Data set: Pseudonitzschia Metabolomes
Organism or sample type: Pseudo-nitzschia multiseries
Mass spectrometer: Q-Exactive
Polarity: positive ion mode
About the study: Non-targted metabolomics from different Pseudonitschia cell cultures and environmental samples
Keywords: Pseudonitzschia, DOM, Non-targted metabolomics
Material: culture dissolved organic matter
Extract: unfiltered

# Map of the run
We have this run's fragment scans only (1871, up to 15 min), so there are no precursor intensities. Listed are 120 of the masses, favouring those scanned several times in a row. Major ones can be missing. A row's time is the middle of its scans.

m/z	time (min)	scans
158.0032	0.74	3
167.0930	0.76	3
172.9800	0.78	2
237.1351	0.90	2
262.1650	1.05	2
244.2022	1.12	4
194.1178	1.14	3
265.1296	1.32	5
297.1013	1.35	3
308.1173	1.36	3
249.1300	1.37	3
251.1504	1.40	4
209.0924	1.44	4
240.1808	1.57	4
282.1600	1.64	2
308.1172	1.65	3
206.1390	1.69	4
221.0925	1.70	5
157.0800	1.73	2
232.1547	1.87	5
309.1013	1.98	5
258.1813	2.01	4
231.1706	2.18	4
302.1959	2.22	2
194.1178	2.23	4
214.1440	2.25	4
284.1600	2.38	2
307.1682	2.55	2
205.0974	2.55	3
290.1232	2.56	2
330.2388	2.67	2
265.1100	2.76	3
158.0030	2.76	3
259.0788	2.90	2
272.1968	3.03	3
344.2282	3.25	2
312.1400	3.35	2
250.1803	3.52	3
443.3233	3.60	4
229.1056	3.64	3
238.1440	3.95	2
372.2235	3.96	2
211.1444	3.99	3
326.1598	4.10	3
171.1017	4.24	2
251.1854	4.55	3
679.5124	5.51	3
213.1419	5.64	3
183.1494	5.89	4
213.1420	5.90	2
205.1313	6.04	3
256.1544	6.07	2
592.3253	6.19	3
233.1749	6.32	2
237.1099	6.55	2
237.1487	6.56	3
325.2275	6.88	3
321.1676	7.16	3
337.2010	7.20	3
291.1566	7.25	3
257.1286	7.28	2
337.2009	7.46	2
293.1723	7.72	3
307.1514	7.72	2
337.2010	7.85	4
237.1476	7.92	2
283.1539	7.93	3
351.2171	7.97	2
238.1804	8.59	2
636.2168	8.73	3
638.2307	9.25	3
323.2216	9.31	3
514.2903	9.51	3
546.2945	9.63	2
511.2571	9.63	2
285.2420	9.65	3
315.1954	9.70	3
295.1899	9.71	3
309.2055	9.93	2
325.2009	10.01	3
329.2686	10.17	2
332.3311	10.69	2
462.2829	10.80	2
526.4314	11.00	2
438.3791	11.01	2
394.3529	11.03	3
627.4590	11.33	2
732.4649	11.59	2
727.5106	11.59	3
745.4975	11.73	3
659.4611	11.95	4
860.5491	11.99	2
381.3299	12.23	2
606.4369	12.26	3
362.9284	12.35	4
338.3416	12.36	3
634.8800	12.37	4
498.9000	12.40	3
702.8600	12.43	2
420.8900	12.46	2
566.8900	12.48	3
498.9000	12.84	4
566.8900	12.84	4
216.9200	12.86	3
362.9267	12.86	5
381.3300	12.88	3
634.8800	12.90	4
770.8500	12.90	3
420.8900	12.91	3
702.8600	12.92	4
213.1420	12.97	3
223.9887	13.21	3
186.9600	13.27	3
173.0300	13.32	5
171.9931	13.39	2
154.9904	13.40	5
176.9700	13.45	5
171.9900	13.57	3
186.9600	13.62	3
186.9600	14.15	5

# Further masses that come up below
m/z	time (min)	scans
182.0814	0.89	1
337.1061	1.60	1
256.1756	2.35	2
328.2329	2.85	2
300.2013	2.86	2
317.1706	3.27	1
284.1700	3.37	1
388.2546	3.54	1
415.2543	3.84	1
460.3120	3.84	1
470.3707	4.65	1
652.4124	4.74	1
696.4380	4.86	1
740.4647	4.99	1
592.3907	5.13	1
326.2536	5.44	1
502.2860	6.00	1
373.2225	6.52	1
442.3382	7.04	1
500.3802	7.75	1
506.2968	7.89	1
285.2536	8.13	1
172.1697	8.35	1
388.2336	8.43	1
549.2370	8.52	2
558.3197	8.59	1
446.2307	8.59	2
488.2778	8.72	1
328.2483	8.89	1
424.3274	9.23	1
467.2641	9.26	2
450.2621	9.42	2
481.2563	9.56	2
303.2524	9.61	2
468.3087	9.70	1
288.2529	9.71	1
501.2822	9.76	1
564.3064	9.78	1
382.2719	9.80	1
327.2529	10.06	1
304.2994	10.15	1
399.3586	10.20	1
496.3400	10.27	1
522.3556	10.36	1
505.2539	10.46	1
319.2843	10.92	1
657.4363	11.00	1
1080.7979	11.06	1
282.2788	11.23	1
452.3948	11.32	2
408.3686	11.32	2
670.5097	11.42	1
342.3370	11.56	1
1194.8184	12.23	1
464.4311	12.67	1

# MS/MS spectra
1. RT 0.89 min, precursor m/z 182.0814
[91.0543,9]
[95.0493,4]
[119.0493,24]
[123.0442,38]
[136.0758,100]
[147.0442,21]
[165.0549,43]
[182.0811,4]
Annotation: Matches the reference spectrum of Tyrosine. Formula C9H11NO3, ion [M+H]+, structure NC(Cc1ccc(O)cc1)C(=O)O.
Peak assignments: m/z 182.0811 C9H12NO3+ precursor | m/z 165.0549 C9H9O3+ loss of NH3 | m/z 147.0442 C9H7O2+ loss of H2O + NH3 | m/z 136.0758 C8H10NO+ loss of CH2O2 | m/z 123.0442 C7H7O2+ loss of C2H5NO | m/z 119.0493 C8H7O+ loss of CH5NO2 | m/z 95.0493 C6H7O+ loss of C3H5NO2 | m/z 91.0543 C7H7+ loss of C2H5NO3

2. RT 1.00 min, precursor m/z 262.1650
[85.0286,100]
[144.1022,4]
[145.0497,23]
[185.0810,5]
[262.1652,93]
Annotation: acylcarnitine; CAR 5:0;O; C12H23NO5; [M+H]+.
Peak assignments: m/z 262.1652 C12H24NO5+ precursor | m/z 185.0810 C9H13O4+ | m/z 145.0497 C6H9O4+ | m/z 144.1022 C7H14NO2+ | m/z 85.0286 C4H5O2+

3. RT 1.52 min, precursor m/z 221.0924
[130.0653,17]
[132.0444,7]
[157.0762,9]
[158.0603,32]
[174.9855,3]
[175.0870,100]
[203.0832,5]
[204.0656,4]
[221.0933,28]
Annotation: [M+H]+ of C11H12N2O3; best candidate, uncertain: Oxindolylalanine, NC(CC1C(=O)Nc2ccccc21)C(=O)O.
Structure candidates for C11H12N2O3 [M+H]+, most likely first: Oxindolylalanine, NC(CC1C(=O)Nc2ccccc21)C(=O)O (64%) | O=C(O)C1CC2c3ccccc3NOC2N1 (4%) | 2-(3-amino-2-oxo-3,4-dihydro-1H-quinolin-4-yl)acetic acid, NC1C(=O)Nc2ccccc2C1CC(=O)O (4%) | O=C(O)C1CC2(O)c3ccccc3NC2N1 (3%) | not listed (25%)
Peak assignments: m/z 221.0933 C11H13N2O3+ precursor | m/z 204.0656 C11H10NO3+ loss of NH3 | m/z 175.0870 C10H11N2O+ loss of CH2O2 | m/z 158.0603 C10H8NO+ loss of CH5NO2 | m/z 157.0762 C10H9N2+ loss of CH2O2 + H2O | m/z 132.0444 C8H6NO+ loss of C3H7NO2 | m/z 130.0653 C9H8N+ loss of C2H5NO3

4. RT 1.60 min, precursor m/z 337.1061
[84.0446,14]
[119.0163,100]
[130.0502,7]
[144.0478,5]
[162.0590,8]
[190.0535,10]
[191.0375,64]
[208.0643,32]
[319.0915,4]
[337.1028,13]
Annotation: [M+H]+ of C12H20N2O7S: Glutamyl-S-(C4H7O2)-Cysteine, CC(CSCC(NC(=O)CCC(N)C(=O)O)C(=O)O)C(=O)O, or an isomer much like it.
Structure candidates for C12H20N2O7S [M+H]+, most likely first: Glutamyl-S-(C4H7O2)-Cysteine, CC(CSCC(NC(=O)CCC(N)C(=O)O)C(=O)O)C(=O)O (29%) | not listed (71%)
Peak assignments: m/z 337.1028 C12H21N2O7S+ precursor | m/z 208.0643 C7H14NO4S+ | m/z 191.0375 C7H11O4S+ | m/z 190.0535 C7H12NO3S+ | m/z 162.0590 C6H12NO2S+ | m/z 144.0478 C6H10NOS+ | m/z 130.0502 C5H8NO3+ | m/z 119.0163 C4H7O2S+ | m/z 84.0446 C4H6NO+

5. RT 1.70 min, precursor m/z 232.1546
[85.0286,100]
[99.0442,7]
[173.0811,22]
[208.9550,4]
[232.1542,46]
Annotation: acylcarnitine; CAR 4:0; C11H21NO4; [M+H]+. The spectrum gives chain length, not branching or attachment site.
Peak assignments: m/z 232.1542 C11H22NO4+ precursor | m/z 173.0811 C8H13O4+ loss of C3H9N | m/z 99.0442 C5H7O2+ | m/z 85.0286 C4H5O2+

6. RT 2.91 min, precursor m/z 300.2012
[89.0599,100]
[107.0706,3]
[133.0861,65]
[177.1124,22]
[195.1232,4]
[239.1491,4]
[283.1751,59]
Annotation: [M+NH4]+ of C12H26O7: Hexaethylene glycol, OCCOCCOCCOCCOCCOCCO.
Structure candidates for C12H26O7 [M+NH4]+, most likely first: Hexaethylene glycol, OCCOCCOCCOCCOCCOCCO (95%) | not listed (5%)
Peak assignments: m/z 283.1751 C12H27O7+ loss of NH3 | m/z 239.1491 C10H23O6+ (*OCCOCCOCCOCCOCCO) | m/z 195.1232 C8H19O5+ (*OCCOCCOCCOCCO) | m/z 133.0861 C6H13O3+ (*CCOCCOCCO) | m/z 89.0599 C4H9O2+ (*CCOCCO)

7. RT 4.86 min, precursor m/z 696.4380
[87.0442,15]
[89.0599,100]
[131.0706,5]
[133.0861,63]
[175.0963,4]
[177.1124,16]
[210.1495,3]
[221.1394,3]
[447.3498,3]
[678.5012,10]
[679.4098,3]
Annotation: [M+NH4]+ of C30H62O16, probably HO-PEG15-OH, OCCOCCOCCOCCOCCOCCOCCOCCOCCOCCOCCOCCOCCOCCOCCO.
Structure candidates for C30H62O16 [M+NH4]+, most likely first: HO-PEG15-OH, OCCOCCOCCOCCOCCOCCOCCOCCOCCOCCOCCOCCOCCOCCOCCO (89%) | not listed (11%)
Peak assignments: m/z 177.1124 C8H17O4+ (*CCOCCOCCOCCO) | m/z 133.0861 C6H13O3+ (*CCOCCOCCO) | m/z 131.0706 C6H11O3+ | m/z 89.0599 C4H9O2+ (*CCOCCO) | m/z 87.0442 C4H7O2+

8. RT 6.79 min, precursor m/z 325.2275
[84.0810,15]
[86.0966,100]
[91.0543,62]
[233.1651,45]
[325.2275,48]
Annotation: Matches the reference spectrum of Denatonium. Formula C21H29N2O, ion [M]+, structure CC[N+](CC)(CC(=O)Nc1c(C)cccc1C)Cc1ccccc1. A positional isomer or stereoisomer could give the same spectrum.
Peak assignments: m/z 325.2275 C21H29N2O+ precursor | m/z 233.1651 C14H21N2O+ loss of C7H8 | m/z 91.0543 C7H7+ benzyl/tropylium | m/z 86.0966 C5H12N+ | m/z 84.0810 C5H10N+

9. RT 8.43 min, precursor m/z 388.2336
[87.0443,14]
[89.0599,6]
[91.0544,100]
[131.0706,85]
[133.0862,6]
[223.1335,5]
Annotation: [M+NH4]+ of C19H30O7; a weak lead is COC(=O)CCOCCOCCOCCOCCOCc1ccccc1 or something close to it.
Structure candidates for C19H30O7 [M+NH4]+, most likely first: COC(=O)CCOCCOCCOCCOCCOCc1ccccc1 (37%) | O=C(O)CCCOCCOCCOCCOCCOCc1ccccc1 (in silico) (3%) | not listed (60%)
Peak assignments: m/z 223.1335 C13H19O3+ | m/z 133.0862 C6H13O3+ | m/z 131.0706 C6H11O3+ | m/z 91.0544 C7H7+ | m/z 89.0599 C4H9O2+ | m/z 87.0443 C4H7O2+

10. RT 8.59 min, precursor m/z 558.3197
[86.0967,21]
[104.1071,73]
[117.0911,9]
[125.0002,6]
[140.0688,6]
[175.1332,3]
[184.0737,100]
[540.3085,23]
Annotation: A weak lead: LPC 20:5;O, C28H48NO8P, [M+H]+.
Peak assignments: m/z 540.3085 C28H47NO7P+ loss of H2O | m/z 184.0737 C5H15NO4P+ | m/z 125.0002 C2H6O4P+ | m/z 117.0911 C6H13O2+ | m/z 104.1071 C5H14NO+ | m/z 86.0967 C5H12N+

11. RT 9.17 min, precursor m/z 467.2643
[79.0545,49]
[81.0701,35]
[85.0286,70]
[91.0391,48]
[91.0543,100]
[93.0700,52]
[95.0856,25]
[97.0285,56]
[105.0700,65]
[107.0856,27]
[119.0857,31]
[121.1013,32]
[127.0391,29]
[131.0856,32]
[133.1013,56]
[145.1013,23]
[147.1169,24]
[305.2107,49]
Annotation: Likely the lipid MGMG 16:4 (C25H40O9, [M+H-H2O]+).
Peak assignments: m/z 305.2107 C19H29O3+ | m/z 147.1169 C11H15+ | m/z 145.1013 C11H13+ | m/z 133.1013 C10H13+ | m/z 131.0856 C10H11+ | m/z 127.0391 C6H7O3+ | m/z 121.1013 C9H13+ | m/z 119.0857 C9H11+ | m/z 107.0856 C8H11+ | m/z 105.0700 C8H9+ | m/z 97.0285 C5H5O2+ | m/z 95.0856 C7H11+ | m/z 93.0700 C7H9+ | m/z 91.0543 C7H7+ | m/z 91.0391 C3H7O3+ | m/z 85.0286 C4H5O2+ | m/z 81.0701 C6H9+ | m/z 79.0545 C6H7+

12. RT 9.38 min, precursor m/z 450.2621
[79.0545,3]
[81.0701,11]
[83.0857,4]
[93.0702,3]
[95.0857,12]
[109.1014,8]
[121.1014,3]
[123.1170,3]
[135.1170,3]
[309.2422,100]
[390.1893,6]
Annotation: LPE 16:2, C21H40NO7P, [M+H]+; lysophosphatidylethanolamine by its class-specific fragments.
Peak assignments: m/z 309.2422 C19H33O3+ | m/z 109.1014 C8H13+ | m/z 95.0857 C7H11+ | m/z 81.0701 C6H9+

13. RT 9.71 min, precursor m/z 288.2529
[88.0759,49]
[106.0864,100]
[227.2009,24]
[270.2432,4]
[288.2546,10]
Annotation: [M+H]+ of C16H33NO3: Lauryl diethanolamide, CCCCCCCCCCCC(=O)N(CCO)CCO, or an isomer much like it.
Structure candidates for C16H33NO3 [M+H]+, most likely first: Lauryl diethanolamide, CCCCCCCCCCCC(=O)N(CCO)CCO (11%) | not listed (89%)
Peak assignments: m/z 288.2546 C16H34NO3+ precursor | m/z 270.2432 C16H32NO2+ loss of H2O | m/z 227.2009 C14H27O2+ loss of C2H7NO | m/z 106.0864 C4H12NO2+ | m/z 88.0759 C4H10NO+

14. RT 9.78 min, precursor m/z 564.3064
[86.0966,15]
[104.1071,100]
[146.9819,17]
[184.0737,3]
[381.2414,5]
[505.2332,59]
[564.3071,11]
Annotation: A weak lead: LPC 20:5, C28H48NO7P, [M+Na]+.
Peak assignments: m/z 564.3071 C28H48NNaO7P+ precursor | m/z 505.2332 C25H39NaO7P+ loss of C3H9N | m/z 146.9819 C2H5NaO4P+ | m/z 104.1071 C5H14NO+ | m/z 86.0966 C5H12N+

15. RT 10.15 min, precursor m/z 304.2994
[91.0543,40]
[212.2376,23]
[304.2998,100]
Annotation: [M]+ of C21H38N: Benzododecinium, CCCCCCCCCCCC[N+](C)(C)Cc1ccccc1, or an isomer much like it.
Peak assignments: m/z 304.2998 C21H38N+ precursor | m/z 212.2376 C14H30N+ loss of C7H8 | m/z 91.0543 C7H7+

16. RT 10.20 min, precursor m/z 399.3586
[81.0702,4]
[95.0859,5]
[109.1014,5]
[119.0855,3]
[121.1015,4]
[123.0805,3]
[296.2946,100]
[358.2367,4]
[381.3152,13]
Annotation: Likely pendecamaine, CCCCCCCCCCCCCCCC(=O)NCCC[N+](C)(C)CC(=O)[O-] or a close isomer (C23H46N2O3, [M+H]+).
Peak assignments: m/z 296.2946 C19H38NO+ | m/z 109.1014 C8H13+ | m/z 95.0859 C7H11+

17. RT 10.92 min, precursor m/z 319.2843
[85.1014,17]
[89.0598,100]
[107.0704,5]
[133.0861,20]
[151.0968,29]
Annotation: Level 2: Triethylene Glycol Monododecyl Ether | C18H38O4 | [M+H]+ | CCCCCCCCCCCCOCCOCCOCCO Chain, branch and double-bond positions are not determined.
Peak assignments: m/z 151.0968 C6H15O4+ | m/z 107.0704 C4H11O3+ | m/z 85.1014 C6H13+

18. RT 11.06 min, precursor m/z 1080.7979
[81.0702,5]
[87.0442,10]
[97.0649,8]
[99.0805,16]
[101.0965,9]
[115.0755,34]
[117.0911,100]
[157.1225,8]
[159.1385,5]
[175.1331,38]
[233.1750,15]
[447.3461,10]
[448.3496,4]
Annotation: [M+NH4]+ of C54H110O19; best candidate, uncertain: CC(O)COC(C)COC(C)COC(C)COC(C)COC(C)COC(C)COC(C)COC(C)COC(C)COC(C)COC(C)COC(C)COC(C)COC(C)COC(C)COC(C)COC(C)CO.
Structure candidates for C54H110O19 [M+NH4]+, most likely first: CC(O)COC(C)COC(C)COC(C)COC(C)COC(C)COC(C)COC(C)COC(C)COC(C)COC(C)COC(C)COC(C)COC(C)COC(C)COC(C)COC(C)COC(C)CO (64%) | not listed (36%)
Peak assignments: m/z 447.3461 C28H47O4+ | m/z 233.1750 C12H25O4+ | m/z 175.1331 C9H19O3+ | m/z 159.1385 C9H19O2+ | m/z 157.1225 C9H17O2+ | m/z 117.0911 C6H13O2+ | m/z 115.0755 C6H11O2+ | m/z 101.0965 C6H13O+ | m/z 99.0805 C6H11O+ | m/z 97.0649 C6H9O+ | m/z 87.0442 C4H7O2+ | m/z 81.0702 C6H9+

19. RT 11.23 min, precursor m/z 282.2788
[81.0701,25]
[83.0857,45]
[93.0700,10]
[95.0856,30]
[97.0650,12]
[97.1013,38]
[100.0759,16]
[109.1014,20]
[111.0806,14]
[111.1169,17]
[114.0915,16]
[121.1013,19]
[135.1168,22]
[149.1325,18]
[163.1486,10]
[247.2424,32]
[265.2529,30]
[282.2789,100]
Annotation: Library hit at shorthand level: FA 18:1 amide | C18H35NO | [M+H]+.
Peak assignments: m/z 282.2789 C18H36NO+ precursor | m/z 265.2529 C18H33O+ loss of NH3 | m/z 247.2424 C18H31+ loss of H2O + NH3 | m/z 149.1325 C11H17+ | m/z 135.1168 C10H15+ | m/z 121.1013 C9H13+ | m/z 114.0915 C6H12NO+ | m/z 111.1169 C8H15+ | m/z 109.1014 C8H13+ | m/z 100.0759 C5H10NO+ | m/z 97.1013 C7H13+ | m/z 95.0856 C7H11+ | m/z 93.0700 C7H9+ | m/z 83.0857 C6H11+ | m/z 81.0701 C6H9+

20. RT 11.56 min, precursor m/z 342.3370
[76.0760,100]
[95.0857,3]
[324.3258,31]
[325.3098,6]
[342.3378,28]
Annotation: [M+H]+ of C21H43NO2; a weak lead is N-(2-hydroxypropyl)octadecanamide, CCCCCCCCCCCCCCCCCC(=O)NCC(C)O or something close to it.
Peak assignments: m/z 342.3378 C21H44NO2+ precursor | m/z 325.3098 C21H41O2+ loss of NH3 | m/z 324.3258 C21H42NO+ loss of H2O | m/z 76.0760 C3H10NO+

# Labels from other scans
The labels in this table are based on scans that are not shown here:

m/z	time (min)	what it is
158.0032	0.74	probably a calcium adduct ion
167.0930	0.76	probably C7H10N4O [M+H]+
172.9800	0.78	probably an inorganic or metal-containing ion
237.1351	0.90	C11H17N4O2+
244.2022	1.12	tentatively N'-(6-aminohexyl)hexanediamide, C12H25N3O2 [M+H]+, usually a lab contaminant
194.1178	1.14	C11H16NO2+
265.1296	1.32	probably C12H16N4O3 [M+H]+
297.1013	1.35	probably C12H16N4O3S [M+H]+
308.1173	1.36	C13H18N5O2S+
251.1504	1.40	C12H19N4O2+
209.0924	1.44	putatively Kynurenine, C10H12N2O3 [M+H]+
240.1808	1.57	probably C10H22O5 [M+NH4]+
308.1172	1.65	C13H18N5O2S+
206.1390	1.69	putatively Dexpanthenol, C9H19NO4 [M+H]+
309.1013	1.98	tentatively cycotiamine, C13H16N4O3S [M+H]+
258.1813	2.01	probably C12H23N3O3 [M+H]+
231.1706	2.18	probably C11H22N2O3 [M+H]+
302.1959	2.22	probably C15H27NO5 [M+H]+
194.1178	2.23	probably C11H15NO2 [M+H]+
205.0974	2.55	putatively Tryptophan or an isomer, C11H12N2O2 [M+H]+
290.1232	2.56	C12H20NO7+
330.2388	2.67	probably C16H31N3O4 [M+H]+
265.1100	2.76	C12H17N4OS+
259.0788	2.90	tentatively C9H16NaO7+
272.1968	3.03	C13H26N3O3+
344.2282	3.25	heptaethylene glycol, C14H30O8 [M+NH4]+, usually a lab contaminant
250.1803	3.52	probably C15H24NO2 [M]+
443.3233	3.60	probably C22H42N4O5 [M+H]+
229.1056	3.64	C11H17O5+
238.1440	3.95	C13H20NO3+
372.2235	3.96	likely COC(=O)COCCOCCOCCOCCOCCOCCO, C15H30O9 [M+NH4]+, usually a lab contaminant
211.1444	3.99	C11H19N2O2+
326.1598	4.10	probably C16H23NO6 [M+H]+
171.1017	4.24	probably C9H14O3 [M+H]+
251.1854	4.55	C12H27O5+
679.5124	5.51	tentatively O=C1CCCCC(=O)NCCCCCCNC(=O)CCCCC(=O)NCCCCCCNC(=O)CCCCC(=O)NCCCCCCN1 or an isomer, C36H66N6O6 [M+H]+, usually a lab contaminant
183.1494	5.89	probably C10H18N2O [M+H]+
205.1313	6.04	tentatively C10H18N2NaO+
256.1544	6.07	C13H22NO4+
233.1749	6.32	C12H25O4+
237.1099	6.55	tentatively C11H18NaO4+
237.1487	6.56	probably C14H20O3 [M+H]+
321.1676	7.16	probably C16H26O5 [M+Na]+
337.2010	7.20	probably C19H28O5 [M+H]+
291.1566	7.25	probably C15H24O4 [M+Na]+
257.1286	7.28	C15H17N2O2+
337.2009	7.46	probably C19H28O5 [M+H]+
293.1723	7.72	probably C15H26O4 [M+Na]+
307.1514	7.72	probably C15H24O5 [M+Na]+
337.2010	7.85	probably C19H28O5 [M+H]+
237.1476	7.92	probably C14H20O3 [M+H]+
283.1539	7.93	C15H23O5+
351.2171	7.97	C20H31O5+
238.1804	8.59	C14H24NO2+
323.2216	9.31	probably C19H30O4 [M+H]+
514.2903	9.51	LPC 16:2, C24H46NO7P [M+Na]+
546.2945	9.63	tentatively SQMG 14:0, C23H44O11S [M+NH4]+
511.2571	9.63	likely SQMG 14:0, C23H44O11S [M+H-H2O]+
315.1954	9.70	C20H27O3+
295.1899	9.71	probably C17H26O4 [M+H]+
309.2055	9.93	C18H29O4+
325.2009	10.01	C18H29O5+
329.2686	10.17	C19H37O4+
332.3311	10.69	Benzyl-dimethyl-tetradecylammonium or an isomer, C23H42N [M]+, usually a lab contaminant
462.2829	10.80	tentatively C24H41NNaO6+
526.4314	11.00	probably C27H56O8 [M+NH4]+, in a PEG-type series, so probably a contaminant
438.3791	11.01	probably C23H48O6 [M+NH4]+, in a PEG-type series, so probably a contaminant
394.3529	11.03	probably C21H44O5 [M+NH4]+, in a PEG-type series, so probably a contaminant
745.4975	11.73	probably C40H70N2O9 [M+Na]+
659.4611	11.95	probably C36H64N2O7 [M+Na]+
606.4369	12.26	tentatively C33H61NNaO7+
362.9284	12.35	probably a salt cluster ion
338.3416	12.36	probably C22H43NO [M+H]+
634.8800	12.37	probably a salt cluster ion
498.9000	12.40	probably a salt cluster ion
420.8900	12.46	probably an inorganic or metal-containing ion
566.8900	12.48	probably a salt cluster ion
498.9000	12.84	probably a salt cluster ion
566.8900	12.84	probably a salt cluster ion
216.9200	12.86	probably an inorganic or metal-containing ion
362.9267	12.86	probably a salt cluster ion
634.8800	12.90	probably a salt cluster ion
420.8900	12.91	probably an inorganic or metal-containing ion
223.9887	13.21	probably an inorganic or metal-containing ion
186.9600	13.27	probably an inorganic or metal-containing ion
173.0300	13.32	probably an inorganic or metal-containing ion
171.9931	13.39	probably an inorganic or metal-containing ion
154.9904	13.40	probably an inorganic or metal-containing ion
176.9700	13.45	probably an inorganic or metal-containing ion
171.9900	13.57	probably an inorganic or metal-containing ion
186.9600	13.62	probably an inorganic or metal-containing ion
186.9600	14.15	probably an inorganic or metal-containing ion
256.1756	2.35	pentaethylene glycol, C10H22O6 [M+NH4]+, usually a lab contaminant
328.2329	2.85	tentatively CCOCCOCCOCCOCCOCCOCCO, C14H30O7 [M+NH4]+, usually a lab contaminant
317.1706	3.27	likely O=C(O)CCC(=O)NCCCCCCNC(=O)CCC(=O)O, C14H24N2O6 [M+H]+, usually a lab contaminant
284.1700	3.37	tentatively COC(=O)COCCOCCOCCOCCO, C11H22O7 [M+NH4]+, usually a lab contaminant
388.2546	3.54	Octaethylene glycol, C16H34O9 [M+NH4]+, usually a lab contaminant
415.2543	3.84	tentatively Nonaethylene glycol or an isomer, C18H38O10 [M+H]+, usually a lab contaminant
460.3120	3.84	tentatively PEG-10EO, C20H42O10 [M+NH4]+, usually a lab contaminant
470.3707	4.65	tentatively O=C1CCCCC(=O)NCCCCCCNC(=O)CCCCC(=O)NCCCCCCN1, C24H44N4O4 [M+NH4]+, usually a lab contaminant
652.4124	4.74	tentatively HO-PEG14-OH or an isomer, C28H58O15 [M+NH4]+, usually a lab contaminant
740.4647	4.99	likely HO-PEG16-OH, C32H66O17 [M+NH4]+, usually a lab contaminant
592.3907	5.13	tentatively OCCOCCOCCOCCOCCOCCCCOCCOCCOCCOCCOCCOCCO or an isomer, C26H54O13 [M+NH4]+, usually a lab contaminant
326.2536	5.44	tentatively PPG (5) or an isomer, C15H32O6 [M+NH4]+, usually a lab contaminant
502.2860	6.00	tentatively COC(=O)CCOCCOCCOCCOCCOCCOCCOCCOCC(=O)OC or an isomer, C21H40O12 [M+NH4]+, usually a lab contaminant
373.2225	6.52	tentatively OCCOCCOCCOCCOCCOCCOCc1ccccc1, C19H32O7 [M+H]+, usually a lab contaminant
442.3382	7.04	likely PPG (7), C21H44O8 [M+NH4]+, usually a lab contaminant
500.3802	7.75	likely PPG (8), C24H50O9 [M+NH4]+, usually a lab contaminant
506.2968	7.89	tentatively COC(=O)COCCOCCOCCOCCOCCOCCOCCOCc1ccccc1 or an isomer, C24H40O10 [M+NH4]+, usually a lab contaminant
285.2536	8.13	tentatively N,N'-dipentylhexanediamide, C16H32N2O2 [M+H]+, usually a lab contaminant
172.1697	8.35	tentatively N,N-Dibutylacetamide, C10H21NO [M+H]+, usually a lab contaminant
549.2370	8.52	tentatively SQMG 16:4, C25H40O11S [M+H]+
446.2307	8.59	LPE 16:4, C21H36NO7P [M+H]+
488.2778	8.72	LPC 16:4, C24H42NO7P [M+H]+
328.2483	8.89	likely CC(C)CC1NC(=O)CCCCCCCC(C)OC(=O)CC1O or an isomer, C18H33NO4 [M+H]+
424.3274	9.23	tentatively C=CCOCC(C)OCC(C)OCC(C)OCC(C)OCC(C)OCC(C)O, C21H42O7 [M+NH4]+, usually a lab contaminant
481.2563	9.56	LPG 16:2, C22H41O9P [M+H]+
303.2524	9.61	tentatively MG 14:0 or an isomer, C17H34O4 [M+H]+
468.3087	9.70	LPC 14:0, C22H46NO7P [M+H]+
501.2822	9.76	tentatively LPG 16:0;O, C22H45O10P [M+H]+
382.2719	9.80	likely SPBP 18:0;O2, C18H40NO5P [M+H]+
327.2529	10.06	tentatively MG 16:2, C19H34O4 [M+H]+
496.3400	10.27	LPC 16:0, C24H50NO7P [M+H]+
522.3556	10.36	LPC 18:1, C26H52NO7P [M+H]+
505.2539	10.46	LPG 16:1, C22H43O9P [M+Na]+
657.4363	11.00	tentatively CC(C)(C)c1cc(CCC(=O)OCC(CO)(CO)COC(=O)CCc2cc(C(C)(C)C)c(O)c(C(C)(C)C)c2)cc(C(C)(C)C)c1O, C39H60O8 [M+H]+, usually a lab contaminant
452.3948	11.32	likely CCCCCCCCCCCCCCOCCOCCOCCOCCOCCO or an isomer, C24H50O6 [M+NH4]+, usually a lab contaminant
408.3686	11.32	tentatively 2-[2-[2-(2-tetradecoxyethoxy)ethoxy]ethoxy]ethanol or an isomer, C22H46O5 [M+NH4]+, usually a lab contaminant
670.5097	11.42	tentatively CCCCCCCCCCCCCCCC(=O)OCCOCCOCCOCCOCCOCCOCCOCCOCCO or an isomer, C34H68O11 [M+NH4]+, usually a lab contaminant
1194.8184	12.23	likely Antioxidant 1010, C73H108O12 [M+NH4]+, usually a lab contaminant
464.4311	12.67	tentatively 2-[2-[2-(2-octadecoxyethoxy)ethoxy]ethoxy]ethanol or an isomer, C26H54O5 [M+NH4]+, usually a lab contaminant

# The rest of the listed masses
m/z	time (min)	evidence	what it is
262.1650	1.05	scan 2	CAR 5:0;O, C12H23NO5 [M+H]+
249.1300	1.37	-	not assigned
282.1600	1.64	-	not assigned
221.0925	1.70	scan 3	tentatively Oxindolylalanine, C11H12N2O3 [M+H]+
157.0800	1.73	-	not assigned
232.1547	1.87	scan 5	CAR 4:0, C11H21NO4 [M+H]+
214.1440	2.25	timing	probably [M+H-NH3]+ of the molecule that gives 231.1706 (C11H22N2O3)
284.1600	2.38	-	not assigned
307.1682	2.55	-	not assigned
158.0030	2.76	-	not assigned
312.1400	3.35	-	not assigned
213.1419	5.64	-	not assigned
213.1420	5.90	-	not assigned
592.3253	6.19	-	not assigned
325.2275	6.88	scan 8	putatively Denatonium, C21H29N2O [M]+, usually a lab contaminant
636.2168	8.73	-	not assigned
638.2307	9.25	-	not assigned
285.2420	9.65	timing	probably [M+H-H2O]+ of the molecule that gives 303.2524 (tentatively MG 14:0 or an isomer)
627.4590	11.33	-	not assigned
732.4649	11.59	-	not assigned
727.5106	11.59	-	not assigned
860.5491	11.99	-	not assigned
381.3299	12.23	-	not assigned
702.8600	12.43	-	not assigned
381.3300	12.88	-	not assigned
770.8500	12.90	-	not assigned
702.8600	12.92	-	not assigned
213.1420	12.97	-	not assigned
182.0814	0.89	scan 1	putatively Tyrosine, C9H11NO3 [M+H]+
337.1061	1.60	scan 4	Glutamyl-S-(C4H7O2)-Cysteine or an isomer, C12H20N2O7S [M+H]+
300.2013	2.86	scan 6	Hexaethylene glycol, C12H26O7 [M+NH4]+, usually a lab contaminant
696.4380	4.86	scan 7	likely HO-PEG15-OH, C30H62O16 [M+NH4]+, usually a lab contaminant
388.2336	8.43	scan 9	tentatively COC(=O)CCOCCOCCOCCOCCOCc1ccccc1 or an isomer, C19H30O7 [M+NH4]+, usually a lab contaminant
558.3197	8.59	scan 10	tentatively LPC 20:5;O, C28H48NO8P [M+H]+
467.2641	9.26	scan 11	likely MGMG 16:4, C25H40O9 [M+H-H2O]+
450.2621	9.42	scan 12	LPE 16:2, C21H40NO7P [M+H]+
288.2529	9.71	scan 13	Lauryl diethanolamide or an isomer, C16H33NO3 [M+H]+, usually a lab contaminant
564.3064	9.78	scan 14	tentatively LPC 20:5, C28H48NO7P [M+Na]+
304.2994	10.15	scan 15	Benzododecinium or an isomer, C21H38N [M]+, usually a lab contaminant
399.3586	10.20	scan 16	likely pendecamaine or an isomer, C23H46N2O3 [M+H]+, usually a lab contaminant
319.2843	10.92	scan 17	putatively Triethylene Glycol Monododecyl Ether or an isomer, C18H38O4 [M+H]+, usually a lab contaminant
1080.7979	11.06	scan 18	tentatively CC(O)COC(C)COC(C)COC(C)COC(C)COC(C)COC(C)COC(C)COC(C)COC(C)COC(C)COC(C)COC(C)COC(C)COC(C)COC(C)COC(C)COC(C)CO, C54H110O19 [M+NH4]+, usually a lab contaminant
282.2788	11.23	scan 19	putatively FA 18:1 amide, C18H35NO [M+H]+, usually a lab contaminant
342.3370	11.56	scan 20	tentatively N-(2-hydroxypropyl)octadecanamide or an isomer, C21H43NO2 [M+H]+

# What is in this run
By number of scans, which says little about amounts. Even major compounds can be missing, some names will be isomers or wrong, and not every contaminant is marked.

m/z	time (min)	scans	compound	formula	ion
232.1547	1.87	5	CAR 4:0	C11H21NO4	[M+H]+
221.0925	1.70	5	tentatively Oxindolylalanine	C11H12N2O3	[M+H]+
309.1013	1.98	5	tentatively cycotiamine	C13H16N4O3S	[M+H]+
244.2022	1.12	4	tentatively N'-(6-aminohexyl)hexanediamide, usually a lab contaminant	C12H25N3O2	[M+H]+
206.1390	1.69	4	putatively Dexpanthenol	C9H19NO4	[M+H]+
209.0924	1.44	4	putatively Kynurenine	C10H12N2O3	[M+H]+
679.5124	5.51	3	tentatively O=C1CCCCC(=O)NCCCCCCNC(=O)CCCCC(=O)NCCCCCCNC(=O)CCCCC(=O)NCCCCCCN1 or an isomer, usually a lab contaminant	C36H66N6O6	[M+H]+
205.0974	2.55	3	putatively Tryptophan or an isomer	C11H12N2O2	[M+H]+
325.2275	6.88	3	putatively Denatonium, usually a lab contaminant	C21H29N2O	[M]+
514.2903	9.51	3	LPC 16:2	C24H46NO7P	[M+Na]+
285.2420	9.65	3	tentatively MG 14:0 or an isomer	C17H34O4	probably [M+H-H2O]+
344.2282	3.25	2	heptaethylene glycol, usually a lab contaminant	C14H30O8	[M+NH4]+
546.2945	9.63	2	tentatively SQMG 14:0	C23H44O11S	[M+NH4]+
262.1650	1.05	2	CAR 5:0;O	C12H23NO5	[M+H]+
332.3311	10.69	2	Benzyl-dimethyl-tetradecylammonium or an isomer, usually a lab contaminant	C23H42N	[M]+
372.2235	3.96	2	likely COC(=O)COCCOCCOCCOCCOCCOCCO, usually a lab contaminant	C15H30O9	[M+NH4]+
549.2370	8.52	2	tentatively SQMG 16:4	C25H40O11S	[M+H]+
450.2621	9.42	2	LPE 16:2	C21H40NO7P	[M+H]+
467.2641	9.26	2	likely MGMG 16:4	C25H40O9	[M+H-H2O]+
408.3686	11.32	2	tentatively 2-[2-[2-(2-tetradecoxyethoxy)ethoxy]ethoxy]ethanol or an isomer, usually a lab contaminant	C22H46O5	[M+NH4]+
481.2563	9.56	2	LPG 16:2	C22H41O9P	[M+H]+
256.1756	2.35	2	pentaethylene glycol, usually a lab contaminant	C10H22O6	[M+NH4]+
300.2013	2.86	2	Hexaethylene glycol, usually a lab contaminant	C12H26O7	[M+NH4]+
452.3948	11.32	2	likely CCCCCCCCCCCCCCOCCOCCOCCOCCOCCO or an isomer, usually a lab contaminant	C24H50O6	[M+NH4]+
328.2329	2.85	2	tentatively CCOCCOCCOCCOCCOCCOCCO, usually a lab contaminant	C14H30O7	[M+NH4]+
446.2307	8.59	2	LPE 16:4	C21H36NO7P	[M+H]+
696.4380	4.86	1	likely HO-PEG15-OH, usually a lab contaminant	C30H62O16	[M+NH4]+
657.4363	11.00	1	tentatively CC(C)(C)c1cc(CCC(=O)OCC(CO)(CO)COC(=O)CCc2cc(C(C)(C)C)c(O)c(C(C)(C)C)c2)cc(C(C)(C)C)c1O, usually a lab contaminant	C39H60O8	[M+H]+
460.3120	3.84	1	tentatively PEG-10EO, usually a lab contaminant	C20H42O10	[M+NH4]+
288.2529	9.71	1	Lauryl diethanolamide or an isomer, usually a lab contaminant	C16H33NO3	[M+H]+
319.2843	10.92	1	putatively Triethylene Glycol Monododecyl Ether or an isomer, usually a lab contaminant	C18H38O4	[M+H]+
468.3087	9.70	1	LPC 14:0	C22H46NO7P	[M+H]+
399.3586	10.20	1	likely pendecamaine or an isomer, usually a lab contaminant	C23H46N2O3	[M+H]+
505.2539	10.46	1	LPG 16:1	C22H43O9P	[M+Na]+
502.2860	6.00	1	tentatively COC(=O)CCOCCOCCOCCOCCOCCOCCOCCOCC(=O)OC or an isomer, usually a lab contaminant	C21H40O12	[M+NH4]+
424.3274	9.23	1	tentatively C=CCOCC(C)OCC(C)OCC(C)OCC(C)OCC(C)OCC(C)O, usually a lab contaminant	C21H42O7	[M+NH4]+
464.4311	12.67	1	tentatively 2-[2-[2-(2-octadecoxyethoxy)ethoxy]ethoxy]ethanol or an isomer, usually a lab contaminant	C26H54O5	[M+NH4]+
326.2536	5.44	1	tentatively PPG (5) or an isomer, usually a lab contaminant	C15H32O6	[M+NH4]+
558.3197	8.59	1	tentatively LPC 20:5;O	C28H48NO8P	[M+H]+
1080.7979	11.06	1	tentatively CC(O)COC(C)COC(C)COC(C)COC(C)COC(C)COC(C)COC(C)COC(C)COC(C)COC(C)COC(C)COC(C)COC(C)COC(C)COC(C)COC(C)COC(C)CO, usually a lab contaminant	C54H110O19	[M+NH4]+
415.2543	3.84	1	tentatively Nonaethylene glycol or an isomer, usually a lab contaminant	C18H38O10	[M+H]+
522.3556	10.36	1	LPC 18:1	C26H52NO7P	[M+H]+
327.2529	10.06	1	tentatively MG 16:2	C19H34O4	[M+H]+
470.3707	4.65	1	tentatively O=C1CCCCC(=O)NCCCCCCNC(=O)CCCCC(=O)NCCCCCCN1, usually a lab contaminant	C24H44N4O4	[M+NH4]+
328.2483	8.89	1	likely CC(C)CC1NC(=O)CCCCCCCC(C)OC(=O)CC1O or an isomer	C18H33NO4	[M+H]+
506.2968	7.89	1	tentatively COC(=O)COCCOCCOCCOCCOCCOCCOCCOCc1ccccc1 or an isomer, usually a lab contaminant	C24H40O10	[M+NH4]+
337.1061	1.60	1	Glutamyl-S-(C4H7O2)-Cysteine or an isomer	C12H20N2O7S	[M+H]+
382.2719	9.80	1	likely SPBP 18:0;O2	C18H40NO5P	[M+H]+
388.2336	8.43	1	tentatively COC(=O)CCOCCOCCOCCOCCOCc1ccccc1 or an isomer, usually a lab contaminant	C19H30O7	[M+NH4]+
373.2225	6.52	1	tentatively OCCOCCOCCOCCOCCOCCOCc1ccccc1, usually a lab contaminant	C19H32O7	[M+H]+
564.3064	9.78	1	tentatively LPC 20:5	C28H48NO7P	[M+Na]+
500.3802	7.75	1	likely PPG (8), usually a lab contaminant	C24H50O9	[M+NH4]+
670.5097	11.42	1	tentatively CCCCCCCCCCCCCCCC(=O)OCCOCCOCCOCCOCCOCCOCCOCCOCCO or an isomer, usually a lab contaminant	C34H68O11	[M+NH4]+
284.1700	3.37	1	tentatively COC(=O)COCCOCCOCCOCCO, usually a lab contaminant	C11H22O7	[M+NH4]+
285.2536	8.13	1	tentatively N,N'-dipentylhexanediamide, usually a lab contaminant	C16H32N2O2	[M+H]+
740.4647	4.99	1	likely HO-PEG16-OH, usually a lab contaminant	C32H66O17	[M+NH4]+
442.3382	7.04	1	likely PPG (7), usually a lab contaminant	C21H44O8	[M+NH4]+
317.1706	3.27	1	likely O=C(O)CCC(=O)NCCCCCCNC(=O)CCC(=O)O, usually a lab contaminant	C14H24N2O6	[M+H]+
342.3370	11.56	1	tentatively N-(2-hydroxypropyl)octadecanamide or an isomer	C21H43NO2	[M+H]+
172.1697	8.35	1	tentatively N,N-Dibutylacetamide, usually a lab contaminant	C10H21NO	[M+H]+
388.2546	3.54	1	Octaethylene glycol, usually a lab contaminant	C16H34O9	[M+NH4]+
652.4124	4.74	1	tentatively HO-PEG14-OH or an isomer, usually a lab contaminant	C28H58O15	[M+NH4]+
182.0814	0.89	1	putatively Tyrosine	C9H11NO3	[M+H]+
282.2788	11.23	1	putatively FA 18:1 amide, usually a lab contaminant	C18H35NO	[M+H]+
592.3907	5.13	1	tentatively OCCOCCOCCOCCOCCOCCCCOCCOCCOCCOCCOCCOCCO or an isomer, usually a lab contaminant	C26H54O13	[M+NH4]+
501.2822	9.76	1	tentatively LPG 16:0;O	C22H45O10P	[M+H]+
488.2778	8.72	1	LPC 16:4	C24H42NO7P	[M+H]+
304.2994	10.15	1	Benzododecinium or an isomer, usually a lab contaminant	C21H38N	[M]+
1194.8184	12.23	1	likely Antioxidant 1010, usually a lab contaminant	C73H108O12	[M+NH4]+
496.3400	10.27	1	LPC 16:0	C24H50NO7P	[M+H]+